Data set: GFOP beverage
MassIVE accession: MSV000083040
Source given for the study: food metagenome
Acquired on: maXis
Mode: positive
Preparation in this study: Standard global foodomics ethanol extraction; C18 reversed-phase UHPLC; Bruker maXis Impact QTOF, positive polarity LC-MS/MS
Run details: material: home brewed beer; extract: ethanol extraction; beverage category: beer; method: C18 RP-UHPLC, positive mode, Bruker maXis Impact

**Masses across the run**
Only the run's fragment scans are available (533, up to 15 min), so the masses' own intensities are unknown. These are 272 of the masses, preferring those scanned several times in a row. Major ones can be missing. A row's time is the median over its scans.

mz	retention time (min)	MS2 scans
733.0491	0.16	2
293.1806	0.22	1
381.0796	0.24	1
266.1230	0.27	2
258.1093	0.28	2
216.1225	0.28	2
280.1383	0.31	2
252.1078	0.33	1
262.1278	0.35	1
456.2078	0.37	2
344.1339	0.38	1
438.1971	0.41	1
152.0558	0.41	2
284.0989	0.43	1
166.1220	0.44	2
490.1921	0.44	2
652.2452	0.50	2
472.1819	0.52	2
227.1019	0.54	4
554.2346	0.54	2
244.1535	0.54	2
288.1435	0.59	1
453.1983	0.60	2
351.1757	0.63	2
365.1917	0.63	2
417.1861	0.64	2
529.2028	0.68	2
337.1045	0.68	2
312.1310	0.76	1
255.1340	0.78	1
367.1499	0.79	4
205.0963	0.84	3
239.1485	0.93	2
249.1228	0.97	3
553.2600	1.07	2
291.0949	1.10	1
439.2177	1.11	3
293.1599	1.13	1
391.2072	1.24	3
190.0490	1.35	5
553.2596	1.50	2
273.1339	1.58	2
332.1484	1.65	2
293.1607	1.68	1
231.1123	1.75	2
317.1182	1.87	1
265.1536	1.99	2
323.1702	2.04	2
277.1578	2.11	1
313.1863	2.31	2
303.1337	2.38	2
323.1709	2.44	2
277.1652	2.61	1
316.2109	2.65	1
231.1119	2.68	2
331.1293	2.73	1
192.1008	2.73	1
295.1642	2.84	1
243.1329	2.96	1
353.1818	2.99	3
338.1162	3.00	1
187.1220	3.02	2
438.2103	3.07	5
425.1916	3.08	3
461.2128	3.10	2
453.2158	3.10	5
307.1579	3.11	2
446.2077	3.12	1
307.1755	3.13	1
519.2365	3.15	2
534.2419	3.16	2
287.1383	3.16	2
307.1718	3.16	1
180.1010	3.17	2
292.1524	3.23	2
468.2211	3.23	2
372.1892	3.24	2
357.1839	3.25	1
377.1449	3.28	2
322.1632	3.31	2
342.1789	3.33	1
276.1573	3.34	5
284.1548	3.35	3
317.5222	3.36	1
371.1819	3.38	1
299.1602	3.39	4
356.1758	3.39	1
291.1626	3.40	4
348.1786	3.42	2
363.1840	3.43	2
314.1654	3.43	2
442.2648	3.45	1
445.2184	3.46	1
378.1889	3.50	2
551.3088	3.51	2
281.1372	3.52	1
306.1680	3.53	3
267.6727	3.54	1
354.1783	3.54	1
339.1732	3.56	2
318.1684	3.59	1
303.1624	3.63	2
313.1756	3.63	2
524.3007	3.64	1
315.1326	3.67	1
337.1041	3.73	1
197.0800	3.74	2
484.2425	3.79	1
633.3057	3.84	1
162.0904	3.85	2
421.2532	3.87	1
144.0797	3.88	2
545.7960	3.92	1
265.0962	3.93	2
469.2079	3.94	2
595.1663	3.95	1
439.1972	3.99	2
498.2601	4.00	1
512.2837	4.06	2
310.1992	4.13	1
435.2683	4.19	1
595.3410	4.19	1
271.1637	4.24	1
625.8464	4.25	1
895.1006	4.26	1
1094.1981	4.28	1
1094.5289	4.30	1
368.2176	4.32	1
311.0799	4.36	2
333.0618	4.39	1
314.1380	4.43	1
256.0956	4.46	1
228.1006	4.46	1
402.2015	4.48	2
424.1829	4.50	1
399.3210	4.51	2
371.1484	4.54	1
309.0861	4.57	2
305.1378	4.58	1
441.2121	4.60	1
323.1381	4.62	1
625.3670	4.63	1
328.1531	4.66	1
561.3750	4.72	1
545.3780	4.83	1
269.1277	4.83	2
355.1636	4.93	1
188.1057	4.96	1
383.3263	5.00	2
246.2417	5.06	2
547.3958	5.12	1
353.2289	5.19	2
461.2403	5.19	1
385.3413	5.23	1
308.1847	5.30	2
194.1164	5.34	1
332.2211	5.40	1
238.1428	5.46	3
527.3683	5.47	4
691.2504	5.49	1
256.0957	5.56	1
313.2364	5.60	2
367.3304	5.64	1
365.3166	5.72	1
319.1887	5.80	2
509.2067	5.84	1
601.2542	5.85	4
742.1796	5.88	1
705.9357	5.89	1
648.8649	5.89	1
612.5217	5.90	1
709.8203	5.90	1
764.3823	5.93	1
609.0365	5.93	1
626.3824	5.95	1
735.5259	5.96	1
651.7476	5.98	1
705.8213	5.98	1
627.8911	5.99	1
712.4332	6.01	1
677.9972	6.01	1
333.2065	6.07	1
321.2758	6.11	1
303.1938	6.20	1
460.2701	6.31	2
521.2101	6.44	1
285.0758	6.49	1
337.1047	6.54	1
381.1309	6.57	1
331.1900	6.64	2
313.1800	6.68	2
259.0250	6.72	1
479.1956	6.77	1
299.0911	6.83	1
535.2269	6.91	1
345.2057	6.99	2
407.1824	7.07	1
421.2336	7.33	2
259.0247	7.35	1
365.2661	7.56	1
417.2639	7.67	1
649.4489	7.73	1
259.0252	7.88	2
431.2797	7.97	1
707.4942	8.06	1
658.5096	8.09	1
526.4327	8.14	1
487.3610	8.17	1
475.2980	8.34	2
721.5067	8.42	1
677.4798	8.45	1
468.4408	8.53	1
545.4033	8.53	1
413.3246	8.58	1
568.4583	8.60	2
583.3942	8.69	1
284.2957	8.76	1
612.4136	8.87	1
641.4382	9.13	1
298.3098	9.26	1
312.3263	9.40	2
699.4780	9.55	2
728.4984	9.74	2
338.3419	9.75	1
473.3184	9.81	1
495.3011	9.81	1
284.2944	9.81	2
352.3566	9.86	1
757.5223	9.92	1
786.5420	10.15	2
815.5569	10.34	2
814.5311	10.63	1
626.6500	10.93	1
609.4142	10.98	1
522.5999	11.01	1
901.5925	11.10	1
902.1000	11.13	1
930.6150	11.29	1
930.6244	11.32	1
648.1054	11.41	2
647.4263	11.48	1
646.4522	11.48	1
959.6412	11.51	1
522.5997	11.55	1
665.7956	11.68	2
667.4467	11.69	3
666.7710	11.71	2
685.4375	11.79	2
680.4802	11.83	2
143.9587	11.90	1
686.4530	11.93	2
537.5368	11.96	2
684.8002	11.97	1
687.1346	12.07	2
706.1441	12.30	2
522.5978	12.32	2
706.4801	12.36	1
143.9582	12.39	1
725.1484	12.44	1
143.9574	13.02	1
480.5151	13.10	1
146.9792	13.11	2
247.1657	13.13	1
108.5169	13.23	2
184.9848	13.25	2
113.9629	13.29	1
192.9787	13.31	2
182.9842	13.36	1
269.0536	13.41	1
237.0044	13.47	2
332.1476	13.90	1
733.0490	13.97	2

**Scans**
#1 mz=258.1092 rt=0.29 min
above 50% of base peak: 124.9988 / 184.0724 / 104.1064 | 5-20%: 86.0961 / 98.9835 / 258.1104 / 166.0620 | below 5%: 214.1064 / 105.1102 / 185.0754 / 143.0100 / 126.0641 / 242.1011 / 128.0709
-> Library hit: Glycero-3-phosphocholine; C8H20NO6P; [M+H]+; C[N+](C)(C)CCOP(=O)([O-])OCC(O)CO.
Annotated peaks: 258.1104 = C8H21NO6P+ precursor | 184.0724 = C5H15NO4P+ phosphocholine head group | 166.0620 = C5H13NO3P+ (*P(=O)([O-])OCC[N+](C)(C)C) | 124.9988 = C2H6O4P+ | 104.1064 = C5H14NO+ choline | 98.9835 = H4O4P+ | 86.0961 = C5H12N+

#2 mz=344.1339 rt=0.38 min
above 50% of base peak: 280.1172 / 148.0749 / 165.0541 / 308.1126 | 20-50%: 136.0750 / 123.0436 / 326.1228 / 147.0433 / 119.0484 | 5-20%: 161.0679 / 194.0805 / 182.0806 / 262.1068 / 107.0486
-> Likely N-Fructosyl tyrosine, O=C(O)C(Cc1ccc(O)cc1)NCC1(O)OC(CO)C(O)C1O or a close isomer (C15H21NO8, [M+H]+). Confidence 0.81.
Ranked candidates for C15H21NO8 [M+H]+: N-(1-deoxy-fructopyranos-1-yl)-tyrosine betaine, O=C(O)C(Cc1ccc(O)cc1)NCC1(O)OCC(O)C(O)C1O: 0.16 | N-Fructosyl tyrosine, O=C(O)C(Cc1ccc(O)cc1)NCC1(O)OC(CO)C(O)C1O: 0.16 | O=C(O)C(Cc1ccc(O)cc1)NCC(=O)C(O)C(O)C(O)CO: 0.04 | something else: 0.64
Annotated peaks: 326.1228 = C15H20NO7+ loss of H2O | 308.1126 = C15H18NO6+ loss of 2 H2O | 280.1172 = C14H18NO5+ loss of CH2O2 + H2O | 262.1068 = C14H16NO4+ | 194.0805 = C10H12NO3+ | 182.0806 = C9H12NO3+ | 165.0541 = C9H9O3+ | 148.0749 = C9H10NO+ | 147.0433 = C9H7O2+ | 136.0750 = C8H10NO+ | 123.0436 = C7H7O2+ | 119.0484 = C8H7O+ | 107.0486 = C7H7O+

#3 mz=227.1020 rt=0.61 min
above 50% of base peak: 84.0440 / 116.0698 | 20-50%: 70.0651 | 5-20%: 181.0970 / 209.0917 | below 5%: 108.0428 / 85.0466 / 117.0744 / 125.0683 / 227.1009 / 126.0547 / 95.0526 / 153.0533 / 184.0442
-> C10H14N2O4, seen as [M+H]+. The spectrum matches PyroGlu-Pro, O=C1CCC(C(=O)N2CCCC2C(=O)O)N1 (MSI level 2).
Annotated peaks: 227.1009 = C10H15N2O4+ precursor | 209.0917 = C10H13N2O3+ loss of H2O | 181.0970 = C9H13N2O2+ loss of CH2O2 | 126.0547 = C6H8NO2+ | 116.0698 = C5H10NO2+ | 84.0440 = C4H6NO+ (*C1CCC(=O)N1) | 70.0651 = C4H8N+ pyrrolinium (proline/pyrrolidine immonium)

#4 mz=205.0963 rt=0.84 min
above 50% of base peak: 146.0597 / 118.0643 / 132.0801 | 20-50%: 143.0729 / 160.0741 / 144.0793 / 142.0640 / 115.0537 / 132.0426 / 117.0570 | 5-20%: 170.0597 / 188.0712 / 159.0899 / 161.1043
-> [M+H]+, C11H12N2O2, NC(Cc1c[nH]c2ccccc12)C(=O)O, Tryptophan [level 2].
Annotated peaks: 170.0597 = C11H8NO+ loss of H2O + NH3 | 159.0899 = C10H11N2+ tryptophan immonium | 146.0597 = C9H8NO+ loss of C2H5NO | 144.0793 = C10H10N+ loss of CH3NO2 | 143.0729 = C10H9N+• | 142.0640 = C10H8N+ loss of CH5NO2 | 132.0801 = C9H10N+ (*Cc1c[nH]c2ccccc12) | 118.0643 = C8H8N+ (*c1c[nH]c2ccccc12) | 117.0570 = C8H7N+• | 115.0537 = C9H7+ loss of C2H6N2O2

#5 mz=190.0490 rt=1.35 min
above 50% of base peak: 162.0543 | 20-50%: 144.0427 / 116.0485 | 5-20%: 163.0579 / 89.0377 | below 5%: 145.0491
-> Likely Kynurenic acid, O=C(O)c1cc(=O)c2ccccc2[nH]1 (C10H7NO3, [M+H]+). Confidence 0.80.
Ranked candidates for C10H7NO3 [M+H]+: Kynurenic acid, O=C(O)c1cc(=O)c2ccccc2[nH]1: 0.80 | 8-hydroxy-2-quinolinecarboxylic acid, O=C(O)c1ccc2cccc(O)c2n1: 0.05 | something else: 0.15
Annotated peaks: 162.0543 = C9H8NO2+ loss of CO | 144.0427 = C9H6NO+ loss of CH2O2 | 116.0485 = C8H6N+ loss of C2H2O3 | 89.0377 = C7H5+

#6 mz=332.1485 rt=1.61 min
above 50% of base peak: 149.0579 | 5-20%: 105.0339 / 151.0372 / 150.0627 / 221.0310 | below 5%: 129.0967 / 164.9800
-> Likely Diethylene glycol dibenzoate, O=C(OCCOCCOC(=O)c1ccccc1)c1ccccc1 or a close isomer (C18H18O5, [M+NH4]+). Confidence 0.88.
Ranked candidates for C18H18O5 [M+NH4]+: Diethylene glycol dibenzoate, O=C(OCCOCCOC(=O)c1ccccc1)c1ccccc1: 0.48 | something else: 0.52
Annotated peaks: 151.0372 = C8H7O3+ | 149.0579 = C9H9O2+ | 105.0339 = C7H5O+

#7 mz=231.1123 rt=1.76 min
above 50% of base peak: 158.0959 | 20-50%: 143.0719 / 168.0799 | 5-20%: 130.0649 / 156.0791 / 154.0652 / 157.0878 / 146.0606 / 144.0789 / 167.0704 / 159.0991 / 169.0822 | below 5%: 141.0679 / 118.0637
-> [M+H]+ of Tetrahydroharman-3-carboxylic acid (C13H14N2O2); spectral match. CC1NC(C(=O)O)Cc2c1[nH]c1ccccc21.
Annotated peaks: 168.0799 = C12H10N+ loss of CH5NO2 | 158.0959 = C11H12N+ loss of C2H3NO2 | 157.0878 = C11H11N+• | 156.0791 = C11H10N+ loss of C2H5NO2 | 154.0652 = C11H8N+ loss of C2H7NO2 | 144.0789 = C10H10N+ loss of C3H5NO2 | 143.0719 = C10H9N+• | 130.0649 = C9H8N+ indolylmethyl (quinolinium) | 118.0637 = C8H8N+

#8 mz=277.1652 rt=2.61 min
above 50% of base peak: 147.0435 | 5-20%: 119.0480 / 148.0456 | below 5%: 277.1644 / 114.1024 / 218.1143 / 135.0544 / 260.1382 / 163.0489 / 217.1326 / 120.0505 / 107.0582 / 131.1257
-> Coumaroyl agmatine, C14H20N4O2, [M+H]+, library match (level 2). SMILES NC(N)=NCCCCNC(=O)C=Cc1ccc(O)cc1.
Annotated peaks: 277.1644 = C14H21N4O2+ precursor | 260.1382 = C14H18N3O2+ loss of NH3 | 217.1326 = C13H17N2O+ loss of CH4N2O | 147.0435 = C9H7O2+ coumaroyl acylium | 119.0480 = C8H7O+ (*C=Cc1ccc(O)cc1) | 114.1024 = C5H12N3+ (*CCCCN=C(N)N)

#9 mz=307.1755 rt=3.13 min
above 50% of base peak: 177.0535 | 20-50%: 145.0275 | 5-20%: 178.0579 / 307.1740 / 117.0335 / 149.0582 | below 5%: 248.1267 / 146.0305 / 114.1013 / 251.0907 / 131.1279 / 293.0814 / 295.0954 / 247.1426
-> Level 3: C15H22N4O3 | [M+H]+ | Feruloyl agmatine or isomer | COc1cc(C=CC(=O)NCCCCN=C(N)N)ccc1O.
Annotated peaks: 307.1740 = C15H23N4O3+ precursor | 248.1267 = C14H18NO3+ loss of CH5N3 | 247.1426 = C14H19N2O2+ loss of CH4N2O | 177.0535 = C10H9O3+ | 149.0582 = C9H9O2+ | 145.0275 = C9H5O2+ | 131.1279 = C5H15N4+ | 117.0335 = C8H5O+ | 114.1013 = C5H12N3+

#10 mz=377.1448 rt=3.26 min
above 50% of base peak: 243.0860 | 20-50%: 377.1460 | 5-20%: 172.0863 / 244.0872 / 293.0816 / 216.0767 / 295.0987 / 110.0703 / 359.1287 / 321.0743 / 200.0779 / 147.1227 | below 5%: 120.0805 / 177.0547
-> Likely Riboflavin, Cc1cc2nc3c(=O)[nH]c(=O)nc-3n(CC(O)C(O)C(O)CO)c2cc1C (C17H20N4O6, [M+H]+). Confidence 0.88.
Ranked candidates for C17H20N4O6 [M+H]+: Riboflavin, Cc1cc2nc3c(=O)[nH]c(=O)nc-3n(CC(O)C(O)C(O)CO)c2cc1C: 0.88 | something else: 0.12
Annotated peaks: 377.1460 = C17H21N4O6+ precursor | 177.0547 = C10H9O3+ | 172.0863 = C10H10N3+ | 147.1227 = C5H15N4O+ | 120.0805 = C8H10N+ | 110.0703 = C5H8N3+

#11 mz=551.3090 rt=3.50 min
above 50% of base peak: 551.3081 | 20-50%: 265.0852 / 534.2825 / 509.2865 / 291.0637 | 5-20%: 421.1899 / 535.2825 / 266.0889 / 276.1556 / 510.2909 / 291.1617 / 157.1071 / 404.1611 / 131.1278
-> [M+H]+ of C28H38N8O4; best candidate, uncertain: Hordatine A, NC(N)=NCCCCNC(=O)C=Cc1ccc2c(c1)C(C(=O)NCCCCN=C(N)N)C(c1ccc(O)cc1)O2. Confidence 0.66.
Ranked candidates for C28H38N8O4 [M+H]+: Hordatine A, NC(N)=NCCCCNC(=O)C=Cc1ccc2c(c1)C(C(=O)NCCCCN=C(N)N)C(c1ccc(O)cc1)O2: 0.66 | NNC=NCCCCNC(=O)C=Cc1ccc2c(c1)C(C(=O)NCCCCN=CNN)C(c1ccc(O)cc1)O2: 0.04 | something else: 0.30
Annotated peaks: 551.3081 = C28H39N8O4+ precursor | 534.2825 = C28H36N7O4+ loss of NH3 | 509.2865 = C27H37N6O4+ loss of CH2N2 | 421.1899 = C26H23N5O+• | 404.1611 = C23H22N3O4+ | 276.1556 = C12H18N7O+ | 265.0852 = C17H13O3+ | 157.1071 = C6H13N4O+ | 131.1278 = C5H15N4+

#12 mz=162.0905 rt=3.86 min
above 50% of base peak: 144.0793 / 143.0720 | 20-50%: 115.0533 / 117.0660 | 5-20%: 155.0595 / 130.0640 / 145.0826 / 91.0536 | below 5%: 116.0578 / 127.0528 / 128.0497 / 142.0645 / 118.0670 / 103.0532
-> Likely Indole-3-ethanol, OCCc1c[nH]c2ccccc12 (C10H11NO, [M+H]+). Confidence 0.77.
Ranked candidates for C10H11NO [M+H]+: Indole-3-ethanol, OCCc1c[nH]c2ccccc12: 0.77 | something else: 0.23
Annotated peaks: 144.0793 = C10H10N+ loss of H2O | 143.0720 = C10H9N+• | 130.0640 = C9H8N+ indolylmethyl (quinolinium) | 115.0533 = C9H7+ loss of CH5NO | 91.0536 = C7H7+ loss of C3H5NO

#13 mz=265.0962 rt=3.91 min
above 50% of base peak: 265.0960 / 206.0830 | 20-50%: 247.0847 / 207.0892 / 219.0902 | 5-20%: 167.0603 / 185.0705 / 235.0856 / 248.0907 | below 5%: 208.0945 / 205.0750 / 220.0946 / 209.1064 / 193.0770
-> Likely Perlolyrine, OCc1ccc(-c2nccc3c2[nH]c2ccccc23)o1 (C16H12N2O2, [M+H]+). Confidence 0.74.
Ranked candidates for C16H12N2O2 [M+H]+: Perlolyrine, OCc1ccc(-c2nccc3c2[nH]c2ccccc23)o1: 0.74 | something else: 0.26
Annotated peaks: 265.0960 = C16H13N2O2+ precursor | 247.0847 = C16H11N2O+ loss of H2O | 235.0856 = C15H11N2O+ loss of CH2O | 219.0902 = C15H11N2+ loss of CH2O2 | 206.0830 = C14H10N2+• | 185.0705 = C11H9N2O+ loss of C5H4O | 167.0603 = C11H7N2+ (*c1nccc2c1[nH]c1ccccc12)

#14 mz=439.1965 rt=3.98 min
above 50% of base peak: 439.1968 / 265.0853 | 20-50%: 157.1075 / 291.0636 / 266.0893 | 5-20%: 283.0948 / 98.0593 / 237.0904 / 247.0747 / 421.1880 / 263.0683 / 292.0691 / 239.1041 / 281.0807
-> Tentatively NC(N)=NCCCCNC(=O)C1c2cc(C=CC(=O)O)ccc2OC1c1ccc(O)cc1 or a related isomer (C23H26N4O5, [M+H]+). Confidence 0.51.
Ranked candidates for C23H26N4O5 [M+H]+: NC(N)=NCCCCNC(=O)C1c2cc(C=CC(=O)O)ccc2OC1c1ccc(O)cc1: 0.38 | NC(N)=NCCCCNC(=O)C=Cc1ccc2c(c1)C(C(=O)O)C(c1ccc(O)cc1)O2: 0.07 | N=C(N)NCCCCNC(=O)C1C(=Cc2ccc(O)cc2)C(=O)OC1c1ccc(O)cc1 (in silico): 0.03 | something else: 0.52
Annotated peaks: 439.1968 = C23H27N4O5+ precursor | 291.0636 = C18H11O4+ | 283.0948 = C17H15O4+ | 281.0807 = C17H13O4+ | 265.0853 = C17H13O3+ | 263.0683 = C17H11O3+ | 247.0747 = C17H11O2+ | 237.0904 = C16H13O2+ | 157.1075 = C6H13N4O+ | 98.0593 = C5H8NO+

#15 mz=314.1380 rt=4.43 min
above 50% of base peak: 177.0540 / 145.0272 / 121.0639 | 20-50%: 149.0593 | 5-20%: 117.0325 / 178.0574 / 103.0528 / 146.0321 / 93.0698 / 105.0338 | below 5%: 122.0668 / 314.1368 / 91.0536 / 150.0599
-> [M+H]+, C18H19NO4, COc1cc(C=CC(=O)NCCc2ccc(O)cc2)ccc1O, feruloyltyramine [level 2].
Annotated peaks: 314.1368 = C18H20NO4+ precursor | 177.0540 = C10H9O3+ feruloyl acylium | 149.0593 = C9H9O2+ (*C=Cc1ccc(O)c(OC)c1) | 145.0272 = C9H5O2+ | 121.0639 = C8H9O+ (*CCc1ccc(O)cc1) | 117.0325 = C8H5O+ | 103.0528 = C8H7+ | 93.0698 = C7H9+ | 91.0536 = C7H7+ benzyl/tropylium

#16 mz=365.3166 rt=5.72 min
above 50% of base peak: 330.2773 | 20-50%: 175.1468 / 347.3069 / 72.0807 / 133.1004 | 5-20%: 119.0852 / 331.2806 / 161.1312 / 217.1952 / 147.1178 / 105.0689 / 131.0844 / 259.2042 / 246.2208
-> Tentatively the lipid FA 18:3;O amide of putrescine (C22H40N2O2, [M+H]+). Confidence 0.85.
Annotated peaks: 330.2773 = C22H36NO+ loss of H2O + NH3 | 246.2208 = C17H28N+ | 217.1952 = C16H25+ | 175.1468 = C13H19+ | 161.1312 = C12H17+ | 133.1004 = C10H13+ | 131.0844 = C10H11+ | 119.0852 = C9H11+ | 105.0689 = C8H9+ | 72.0807 = C4H10N+

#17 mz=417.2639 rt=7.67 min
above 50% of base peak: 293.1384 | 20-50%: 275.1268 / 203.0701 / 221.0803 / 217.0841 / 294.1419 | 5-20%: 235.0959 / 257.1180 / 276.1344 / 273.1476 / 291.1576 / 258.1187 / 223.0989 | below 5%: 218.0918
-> [M+H]+ of C25H36O5; best candidate, uncertain: Colupox a, CC(C)=CCC1(CC=C(C)C)C(=O)C(C(=O)C(C)C)=C2OC(C(C)(C)O)CC2=C1O. Confidence 0.54.
Ranked candidates for C25H36O5 [M+H]+: Colupox a, CC(C)=CCC1(CC=C(C)C)C(=O)C(C(=O)C(C)C)=C2OC(C(C)(C)O)CC2=C1O: 0.54 | CC(C)=CCC1=C2OC(C(C)(C)O)CC2(CC=C(C)C)C(=O)C(C(=O)C(C)C)=C1O: 0.07 | Colupox b, CC(C)=CCC12CC(C(C)C)OC1=C(CC1OC1(C)C)C(O)=C(C(=O)C(C)C)C2=O: 0.03 | something else: 0.36
Annotated peaks: 293.1384 = C16H21O5+ | 291.1576 = C17H23O4+ | 275.1268 = C16H19O4+ | 273.1476 = C17H21O3+ | 235.0959 = C13H15O4+ | 221.0803 = C12H13O4+ | 217.0841 = C13H13O3+ | 203.0701 = C12H11O3+

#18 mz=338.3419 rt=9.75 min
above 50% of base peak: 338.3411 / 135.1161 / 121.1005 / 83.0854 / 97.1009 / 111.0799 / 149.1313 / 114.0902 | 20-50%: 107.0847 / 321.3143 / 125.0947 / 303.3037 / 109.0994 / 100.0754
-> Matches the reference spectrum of FA 22:1 amide: C22H43NO, ion [M+H]+.
Annotated peaks: 338.3411 = C22H44NO+ precursor | 321.3143 = C22H41O+ loss of NH3 | 303.3037 = C22H39+ loss of H2O + NH3 | 149.1313 = C11H17+ | 135.1161 = C10H15+ | 125.0947 = C8H13O+ | 121.1005 = C9H13+ | 114.0902 = C6H12NO+ | 111.0799 = C7H11O+ | 109.0994 = C8H13+ | 107.0847 = C8H11+ | 100.0754 = C5H10NO+ | 97.1009 = C7H13+ | 83.0854 = C6H11+

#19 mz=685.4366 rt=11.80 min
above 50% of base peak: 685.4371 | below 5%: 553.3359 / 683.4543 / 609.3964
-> [M+Na]+ of C42H63O4P; best candidate, uncertain: Tris(2,4-di-tert-butylphenyl)phosphate, CC(C)(C)c1ccc(OP(=O)(Oc2ccc(C(C)(C)C)cc2C(C)(C)C)Oc2ccc(C(C)(C)C)cc2C(C)(C)C)c(C(C)(C)C)c1. This ion alone may not settle the call. Confidence 0.69.
Annotated peaks: 685.4371 = C42H63NaO4P+ precursor | 609.3964 = C36H59NaO4P+ loss of C6H4 | 553.3359 = C32H51NaO4P+

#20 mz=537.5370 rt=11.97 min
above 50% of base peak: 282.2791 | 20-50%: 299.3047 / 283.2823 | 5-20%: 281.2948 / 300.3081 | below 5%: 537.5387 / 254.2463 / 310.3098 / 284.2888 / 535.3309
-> Tentatively N-[2-(hexadecanoylamino)ethyl]hexadecanamide, CCCCCCCCCCCCCCCC(=O)NCCNC(=O)CCCCCCCCCCCCCCC or a related isomer (C34H68N2O2, [M+H]+). Confidence 0.68.
Annotated peaks: 537.5387 = C34H69N2O2+ precursor | 299.3047 = C18H39N2O+ | 282.2791 = C18H36NO+ | 281.2948 = C18H37N2+

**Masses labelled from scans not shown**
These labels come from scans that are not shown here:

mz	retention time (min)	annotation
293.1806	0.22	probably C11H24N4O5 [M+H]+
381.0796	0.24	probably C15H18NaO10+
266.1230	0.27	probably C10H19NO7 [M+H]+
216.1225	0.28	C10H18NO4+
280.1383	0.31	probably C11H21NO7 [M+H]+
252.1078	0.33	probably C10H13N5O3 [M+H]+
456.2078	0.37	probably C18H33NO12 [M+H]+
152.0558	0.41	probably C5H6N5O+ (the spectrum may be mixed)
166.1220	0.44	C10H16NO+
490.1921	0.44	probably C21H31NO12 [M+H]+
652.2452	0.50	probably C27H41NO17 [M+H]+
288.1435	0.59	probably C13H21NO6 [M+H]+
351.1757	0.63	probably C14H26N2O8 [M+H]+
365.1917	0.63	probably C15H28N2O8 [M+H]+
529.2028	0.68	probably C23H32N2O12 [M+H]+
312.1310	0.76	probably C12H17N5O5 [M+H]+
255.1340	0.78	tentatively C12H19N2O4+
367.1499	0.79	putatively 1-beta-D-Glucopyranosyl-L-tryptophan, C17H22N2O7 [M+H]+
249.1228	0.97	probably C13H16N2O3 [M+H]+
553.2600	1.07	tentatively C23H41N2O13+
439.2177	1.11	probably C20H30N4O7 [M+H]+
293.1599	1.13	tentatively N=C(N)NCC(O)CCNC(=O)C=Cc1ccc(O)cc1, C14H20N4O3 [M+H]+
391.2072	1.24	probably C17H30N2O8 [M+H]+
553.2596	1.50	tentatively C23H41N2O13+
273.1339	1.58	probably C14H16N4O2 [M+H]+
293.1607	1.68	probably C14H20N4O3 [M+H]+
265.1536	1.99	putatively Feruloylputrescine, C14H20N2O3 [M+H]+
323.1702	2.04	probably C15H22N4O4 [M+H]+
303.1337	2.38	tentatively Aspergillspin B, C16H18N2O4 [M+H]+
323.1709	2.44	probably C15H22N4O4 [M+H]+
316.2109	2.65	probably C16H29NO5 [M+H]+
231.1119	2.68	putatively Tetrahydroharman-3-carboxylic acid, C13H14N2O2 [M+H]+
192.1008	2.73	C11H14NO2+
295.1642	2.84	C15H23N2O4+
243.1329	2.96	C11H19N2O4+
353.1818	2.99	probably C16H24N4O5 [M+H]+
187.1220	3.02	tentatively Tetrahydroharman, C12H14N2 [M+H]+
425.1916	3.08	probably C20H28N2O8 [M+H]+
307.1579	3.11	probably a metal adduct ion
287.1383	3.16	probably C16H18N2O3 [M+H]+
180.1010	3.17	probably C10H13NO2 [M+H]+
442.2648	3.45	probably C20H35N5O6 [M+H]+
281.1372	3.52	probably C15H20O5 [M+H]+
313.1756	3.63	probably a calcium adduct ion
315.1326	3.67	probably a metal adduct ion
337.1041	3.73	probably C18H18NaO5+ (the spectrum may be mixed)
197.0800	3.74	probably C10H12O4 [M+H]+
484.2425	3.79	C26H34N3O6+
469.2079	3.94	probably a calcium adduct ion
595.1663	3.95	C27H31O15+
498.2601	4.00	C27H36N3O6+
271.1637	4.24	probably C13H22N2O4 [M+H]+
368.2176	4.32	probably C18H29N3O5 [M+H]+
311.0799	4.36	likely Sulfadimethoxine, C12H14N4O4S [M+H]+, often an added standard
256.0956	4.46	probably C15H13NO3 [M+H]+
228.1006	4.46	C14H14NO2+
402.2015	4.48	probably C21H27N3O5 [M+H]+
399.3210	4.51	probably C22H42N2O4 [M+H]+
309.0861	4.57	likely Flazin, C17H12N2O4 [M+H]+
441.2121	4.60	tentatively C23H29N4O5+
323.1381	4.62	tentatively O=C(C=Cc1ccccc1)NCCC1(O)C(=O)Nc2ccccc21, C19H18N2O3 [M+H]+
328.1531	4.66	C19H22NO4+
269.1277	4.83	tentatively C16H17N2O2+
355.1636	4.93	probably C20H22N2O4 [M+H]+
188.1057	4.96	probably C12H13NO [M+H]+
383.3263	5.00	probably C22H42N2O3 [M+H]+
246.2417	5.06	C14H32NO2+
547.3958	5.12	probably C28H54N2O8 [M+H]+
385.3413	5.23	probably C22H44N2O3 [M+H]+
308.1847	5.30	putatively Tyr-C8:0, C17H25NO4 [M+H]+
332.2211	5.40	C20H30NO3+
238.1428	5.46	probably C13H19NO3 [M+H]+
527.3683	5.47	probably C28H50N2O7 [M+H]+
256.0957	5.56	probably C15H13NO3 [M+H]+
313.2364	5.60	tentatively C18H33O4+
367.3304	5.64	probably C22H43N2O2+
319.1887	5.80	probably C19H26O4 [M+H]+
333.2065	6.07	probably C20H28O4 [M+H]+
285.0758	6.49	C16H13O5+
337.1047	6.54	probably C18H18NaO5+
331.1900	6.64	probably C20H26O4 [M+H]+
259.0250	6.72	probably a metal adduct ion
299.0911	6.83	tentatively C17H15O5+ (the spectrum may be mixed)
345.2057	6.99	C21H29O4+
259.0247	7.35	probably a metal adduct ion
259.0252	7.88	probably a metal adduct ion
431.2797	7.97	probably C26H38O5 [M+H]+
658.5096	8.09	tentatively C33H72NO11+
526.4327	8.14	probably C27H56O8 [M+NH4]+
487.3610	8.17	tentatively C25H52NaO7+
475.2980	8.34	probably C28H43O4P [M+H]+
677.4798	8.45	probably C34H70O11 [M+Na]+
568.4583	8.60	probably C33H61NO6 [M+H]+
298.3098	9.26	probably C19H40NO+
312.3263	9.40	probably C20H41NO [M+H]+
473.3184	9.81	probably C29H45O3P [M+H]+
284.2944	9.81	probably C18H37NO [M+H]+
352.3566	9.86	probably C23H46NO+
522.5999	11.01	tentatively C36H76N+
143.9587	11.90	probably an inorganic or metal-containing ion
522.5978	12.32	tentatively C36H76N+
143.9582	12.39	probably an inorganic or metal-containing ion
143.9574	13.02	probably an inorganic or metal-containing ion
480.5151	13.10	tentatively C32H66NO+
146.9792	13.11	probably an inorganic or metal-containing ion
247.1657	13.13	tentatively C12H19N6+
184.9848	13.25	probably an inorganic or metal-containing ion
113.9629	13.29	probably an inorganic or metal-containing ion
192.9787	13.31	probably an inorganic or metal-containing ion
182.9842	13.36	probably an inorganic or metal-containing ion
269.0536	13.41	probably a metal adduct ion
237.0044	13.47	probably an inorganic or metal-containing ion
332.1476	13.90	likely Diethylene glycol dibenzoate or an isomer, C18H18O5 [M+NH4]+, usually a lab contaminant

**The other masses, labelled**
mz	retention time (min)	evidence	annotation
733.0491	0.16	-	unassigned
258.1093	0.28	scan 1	putatively Glycero-3-phosphocholine, C8H20NO6P [M+H]+
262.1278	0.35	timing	probably [M+H-H2O]+ of the molecule that gives 280.1383 (C11H21NO7)
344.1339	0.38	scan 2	likely N-Fructosyl tyrosine or an isomer, C15H21NO8 [M+H]+
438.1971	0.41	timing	probably [M+H-H2O]+ of the molecule that gives 456.2078 (C18H33NO12)
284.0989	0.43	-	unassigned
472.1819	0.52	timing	probably [M+H-H2O]+ of the molecule that gives 490.1921 (C21H31NO12)
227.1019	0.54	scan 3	putatively PyroGlu-Pro, C10H14N2O4 [M+H]+
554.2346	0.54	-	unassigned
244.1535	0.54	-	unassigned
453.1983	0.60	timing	probably [2M+H]+ of the molecule that gives 227.1019 (putatively PyroGlu-Pro)
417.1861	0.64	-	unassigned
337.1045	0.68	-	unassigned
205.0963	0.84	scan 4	putatively Tryptophan, C11H12N2O2 [M+H]+
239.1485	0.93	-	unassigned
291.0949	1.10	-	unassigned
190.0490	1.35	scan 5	likely Kynurenic acid, C10H7NO3 [M+H]+
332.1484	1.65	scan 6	likely Diethylene glycol dibenzoate or an isomer, C18H18O5 [M+NH4]+, usually a lab contaminant
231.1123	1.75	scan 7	putatively Tetrahydroharman-3-carboxylic acid, C13H14N2O2 [M+H]+
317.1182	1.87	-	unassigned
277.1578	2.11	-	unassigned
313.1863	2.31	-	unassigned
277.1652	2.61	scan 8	putatively Coumaroyl agmatine, C14H20N4O2 [M+H]+
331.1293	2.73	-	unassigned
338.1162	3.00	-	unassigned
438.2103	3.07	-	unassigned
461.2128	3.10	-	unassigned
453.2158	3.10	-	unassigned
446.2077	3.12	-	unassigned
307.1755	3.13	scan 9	tentatively Feruloyl agmatine or an isomer, C15H22N4O3 [M+H]+
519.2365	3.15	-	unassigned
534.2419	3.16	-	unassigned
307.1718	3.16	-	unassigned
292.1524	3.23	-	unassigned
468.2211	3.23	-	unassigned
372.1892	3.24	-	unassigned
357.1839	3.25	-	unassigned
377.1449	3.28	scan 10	likely Riboflavin, C17H20N4O6 [M+H]+
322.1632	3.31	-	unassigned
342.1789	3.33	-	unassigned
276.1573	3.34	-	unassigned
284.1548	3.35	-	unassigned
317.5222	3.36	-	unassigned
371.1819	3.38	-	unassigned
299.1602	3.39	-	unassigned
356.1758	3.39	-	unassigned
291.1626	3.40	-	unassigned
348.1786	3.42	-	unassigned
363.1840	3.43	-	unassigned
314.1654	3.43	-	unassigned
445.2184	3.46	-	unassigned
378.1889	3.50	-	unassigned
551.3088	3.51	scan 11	tentatively Hordatine A, C28H38N8O4 [M+H]+
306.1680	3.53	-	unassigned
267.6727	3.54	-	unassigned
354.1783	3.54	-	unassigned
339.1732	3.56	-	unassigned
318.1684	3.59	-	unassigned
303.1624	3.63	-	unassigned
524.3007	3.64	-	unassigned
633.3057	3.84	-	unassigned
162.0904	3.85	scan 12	likely Indole-3-ethanol, C10H11NO [M+H]+
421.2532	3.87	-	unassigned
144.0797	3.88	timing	probably [M+H-H2O]+ of the molecule that gives 162.0904 (likely Indole-3-ethanol)
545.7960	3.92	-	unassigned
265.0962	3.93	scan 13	likely Perlolyrine, C16H12N2O2 [M+H]+
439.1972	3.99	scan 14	tentatively NC(N)=NCCCCNC(=O)C1c2cc(C=CC(=O)O)ccc2OC1c1ccc(O)cc1 or an isomer, C23H26N4O5 [M+H]+
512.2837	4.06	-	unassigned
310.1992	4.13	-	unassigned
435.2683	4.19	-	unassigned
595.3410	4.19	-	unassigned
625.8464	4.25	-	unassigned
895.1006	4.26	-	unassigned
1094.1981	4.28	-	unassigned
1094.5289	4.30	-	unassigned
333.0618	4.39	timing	probably [M+Na]+ of the molecule that gives 311.0799 (likely Sulfadimethoxine), often an added standard
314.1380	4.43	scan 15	putatively feruloyltyramine, C18H19NO4 [M+H]+
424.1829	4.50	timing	probably [M+Na]+ of the molecule that gives 402.2015 (C21H27N3O5)
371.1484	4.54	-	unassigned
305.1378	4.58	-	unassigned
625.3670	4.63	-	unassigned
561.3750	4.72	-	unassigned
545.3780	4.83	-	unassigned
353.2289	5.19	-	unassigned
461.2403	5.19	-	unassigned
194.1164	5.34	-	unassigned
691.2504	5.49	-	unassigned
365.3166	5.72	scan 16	tentatively FA 18:3;O amide of putrescine, C22H40N2O2 [M+H]+
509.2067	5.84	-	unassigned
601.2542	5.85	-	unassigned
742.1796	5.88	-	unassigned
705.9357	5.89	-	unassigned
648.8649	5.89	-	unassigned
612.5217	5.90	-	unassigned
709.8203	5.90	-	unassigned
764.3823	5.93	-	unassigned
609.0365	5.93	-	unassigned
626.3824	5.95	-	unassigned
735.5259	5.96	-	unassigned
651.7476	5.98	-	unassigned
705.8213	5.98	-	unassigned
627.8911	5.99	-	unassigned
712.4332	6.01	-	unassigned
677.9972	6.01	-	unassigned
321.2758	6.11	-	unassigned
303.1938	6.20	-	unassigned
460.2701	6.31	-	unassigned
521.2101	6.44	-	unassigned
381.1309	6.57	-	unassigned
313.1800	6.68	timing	probably [M+H-H2O]+ of the molecule that gives 331.1900 (C20H26O4)
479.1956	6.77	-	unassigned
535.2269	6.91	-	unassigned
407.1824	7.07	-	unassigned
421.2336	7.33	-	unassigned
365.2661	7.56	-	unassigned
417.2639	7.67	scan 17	tentatively Colupox a, C25H36O5 [M+H]+
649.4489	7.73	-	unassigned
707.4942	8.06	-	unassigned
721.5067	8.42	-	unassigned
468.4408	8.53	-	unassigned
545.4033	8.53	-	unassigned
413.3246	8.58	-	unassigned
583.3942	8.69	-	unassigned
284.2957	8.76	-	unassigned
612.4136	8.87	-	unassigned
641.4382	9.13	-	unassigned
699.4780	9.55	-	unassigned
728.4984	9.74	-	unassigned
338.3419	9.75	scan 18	putatively FA 22:1 amide, C22H43NO [M+H]+, usually a lab contaminant
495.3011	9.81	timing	probably [M+Na]+ of the molecule that gives 473.3184 (C29H45O3P)
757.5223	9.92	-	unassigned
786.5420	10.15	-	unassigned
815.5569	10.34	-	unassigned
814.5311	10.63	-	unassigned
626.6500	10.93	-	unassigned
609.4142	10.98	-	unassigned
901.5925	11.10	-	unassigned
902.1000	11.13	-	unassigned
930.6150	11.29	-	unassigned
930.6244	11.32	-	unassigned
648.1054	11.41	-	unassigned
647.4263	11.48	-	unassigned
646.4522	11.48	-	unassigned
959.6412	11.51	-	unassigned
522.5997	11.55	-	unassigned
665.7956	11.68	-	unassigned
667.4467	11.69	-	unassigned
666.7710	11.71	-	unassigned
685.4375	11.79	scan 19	tentatively Tris(2,4-di-tert-butylphenyl)phosphate, C42H63O4P [M+Na]+, usually a lab contaminant
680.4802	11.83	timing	probably [M+NH4]+ of the molecule that gives 685.4375 (tentatively Tris(2,4-di-tert-butylphenyl)phosphate), usually a lab contaminant
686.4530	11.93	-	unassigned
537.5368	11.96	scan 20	tentatively N-[2-(hexadecanoylamino)ethyl]hexadecanamide or an isomer, C34H68N2O2 [M+H]+, usually a lab contaminant
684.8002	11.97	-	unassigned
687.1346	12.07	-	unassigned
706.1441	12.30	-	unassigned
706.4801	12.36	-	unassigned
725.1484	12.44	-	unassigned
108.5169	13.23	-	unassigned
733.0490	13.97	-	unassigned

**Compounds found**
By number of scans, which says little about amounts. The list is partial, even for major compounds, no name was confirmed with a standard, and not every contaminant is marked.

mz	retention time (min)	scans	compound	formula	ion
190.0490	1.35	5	likely Kynurenic acid	C10H7NO3	[M+H]+
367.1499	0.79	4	putatively 1-beta-D-Glucopyranosyl-L-tryptophan	C17H22N2O7	[M+H]+
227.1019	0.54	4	putatively PyroGlu-Pro	C10H14N2O4	[M+H]+
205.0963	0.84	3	putatively Tryptophan	C11H12N2O2	[M+H]+
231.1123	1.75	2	putatively Tetrahydroharman-3-carboxylic acid	C13H14N2O2	[M+H]+
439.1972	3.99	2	tentatively NC(N)=NCCCCNC(=O)C1c2cc(C=CC(=O)O)ccc2OC1c1ccc(O)cc1 or an isomer	C23H26N4O5	[M+H]+
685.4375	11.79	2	tentatively Tris(2,4-di-tert-butylphenyl)phosphate, usually a lab contaminant	C42H63O4P	[M+Na]+
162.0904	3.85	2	likely Indole-3-ethanol	C10H11NO	[M+H]+
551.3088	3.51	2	tentatively Hordatine A	C28H38N8O4	[M+H]+
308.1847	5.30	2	putatively Tyr-C8:0	C17H25NO4	[M+H]+
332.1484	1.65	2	likely Diethylene glycol dibenzoate or an isomer, usually a lab contaminant	C18H18O5	[M+NH4]+
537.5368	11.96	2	tentatively N-[2-(hexadecanoylamino)ethyl]hexadecanamide or an isomer, usually a lab contaminant	C34H68N2O2	[M+H]+
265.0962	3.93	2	likely Perlolyrine	C16H12N2O2	[M+H]+
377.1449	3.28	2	likely Riboflavin	C17H20N4O6	[M+H]+
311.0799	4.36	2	likely Sulfadimethoxine, often an added standard	C12H14N4O4S	[M+H]+
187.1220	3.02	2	tentatively Tetrahydroharman	C12H14N2	[M+H]+
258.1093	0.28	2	putatively Glycero-3-phosphocholine	C8H20NO6P	[M+H]+
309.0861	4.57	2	likely Flazin	C17H12N2O4	[M+H]+
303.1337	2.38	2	tentatively Aspergillspin B	C16H18N2O4	[M+H]+
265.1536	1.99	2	putatively Feruloylputrescine	C14H20N2O3	[M+H]+
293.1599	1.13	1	tentatively N=C(N)NCC(O)CCNC(=O)C=Cc1ccc(O)cc1	C14H20N4O3	[M+H]+
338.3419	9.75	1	putatively FA 22:1 amide, usually a lab contaminant	C22H43NO	[M+H]+
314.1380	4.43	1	putatively feruloyltyramine	C18H19NO4	[M+H]+
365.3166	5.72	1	tentatively FA 18:3;O amide of putrescine	C22H40N2O2	[M+H]+
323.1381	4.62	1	tentatively O=C(C=Cc1ccccc1)NCCC1(O)C(=O)Nc2ccccc21	C19H18N2O3	[M+H]+
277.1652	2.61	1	putatively Coumaroyl agmatine	C14H20N4O2	[M+H]+
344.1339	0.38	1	likely N-Fructosyl tyrosine or an isomer	C15H21NO8	[M+H]+
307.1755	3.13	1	tentatively Feruloyl agmatine or an isomer	C15H22N4O3	[M+H]+
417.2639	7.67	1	tentatively Colupox a	C25H36O5	[M+H]+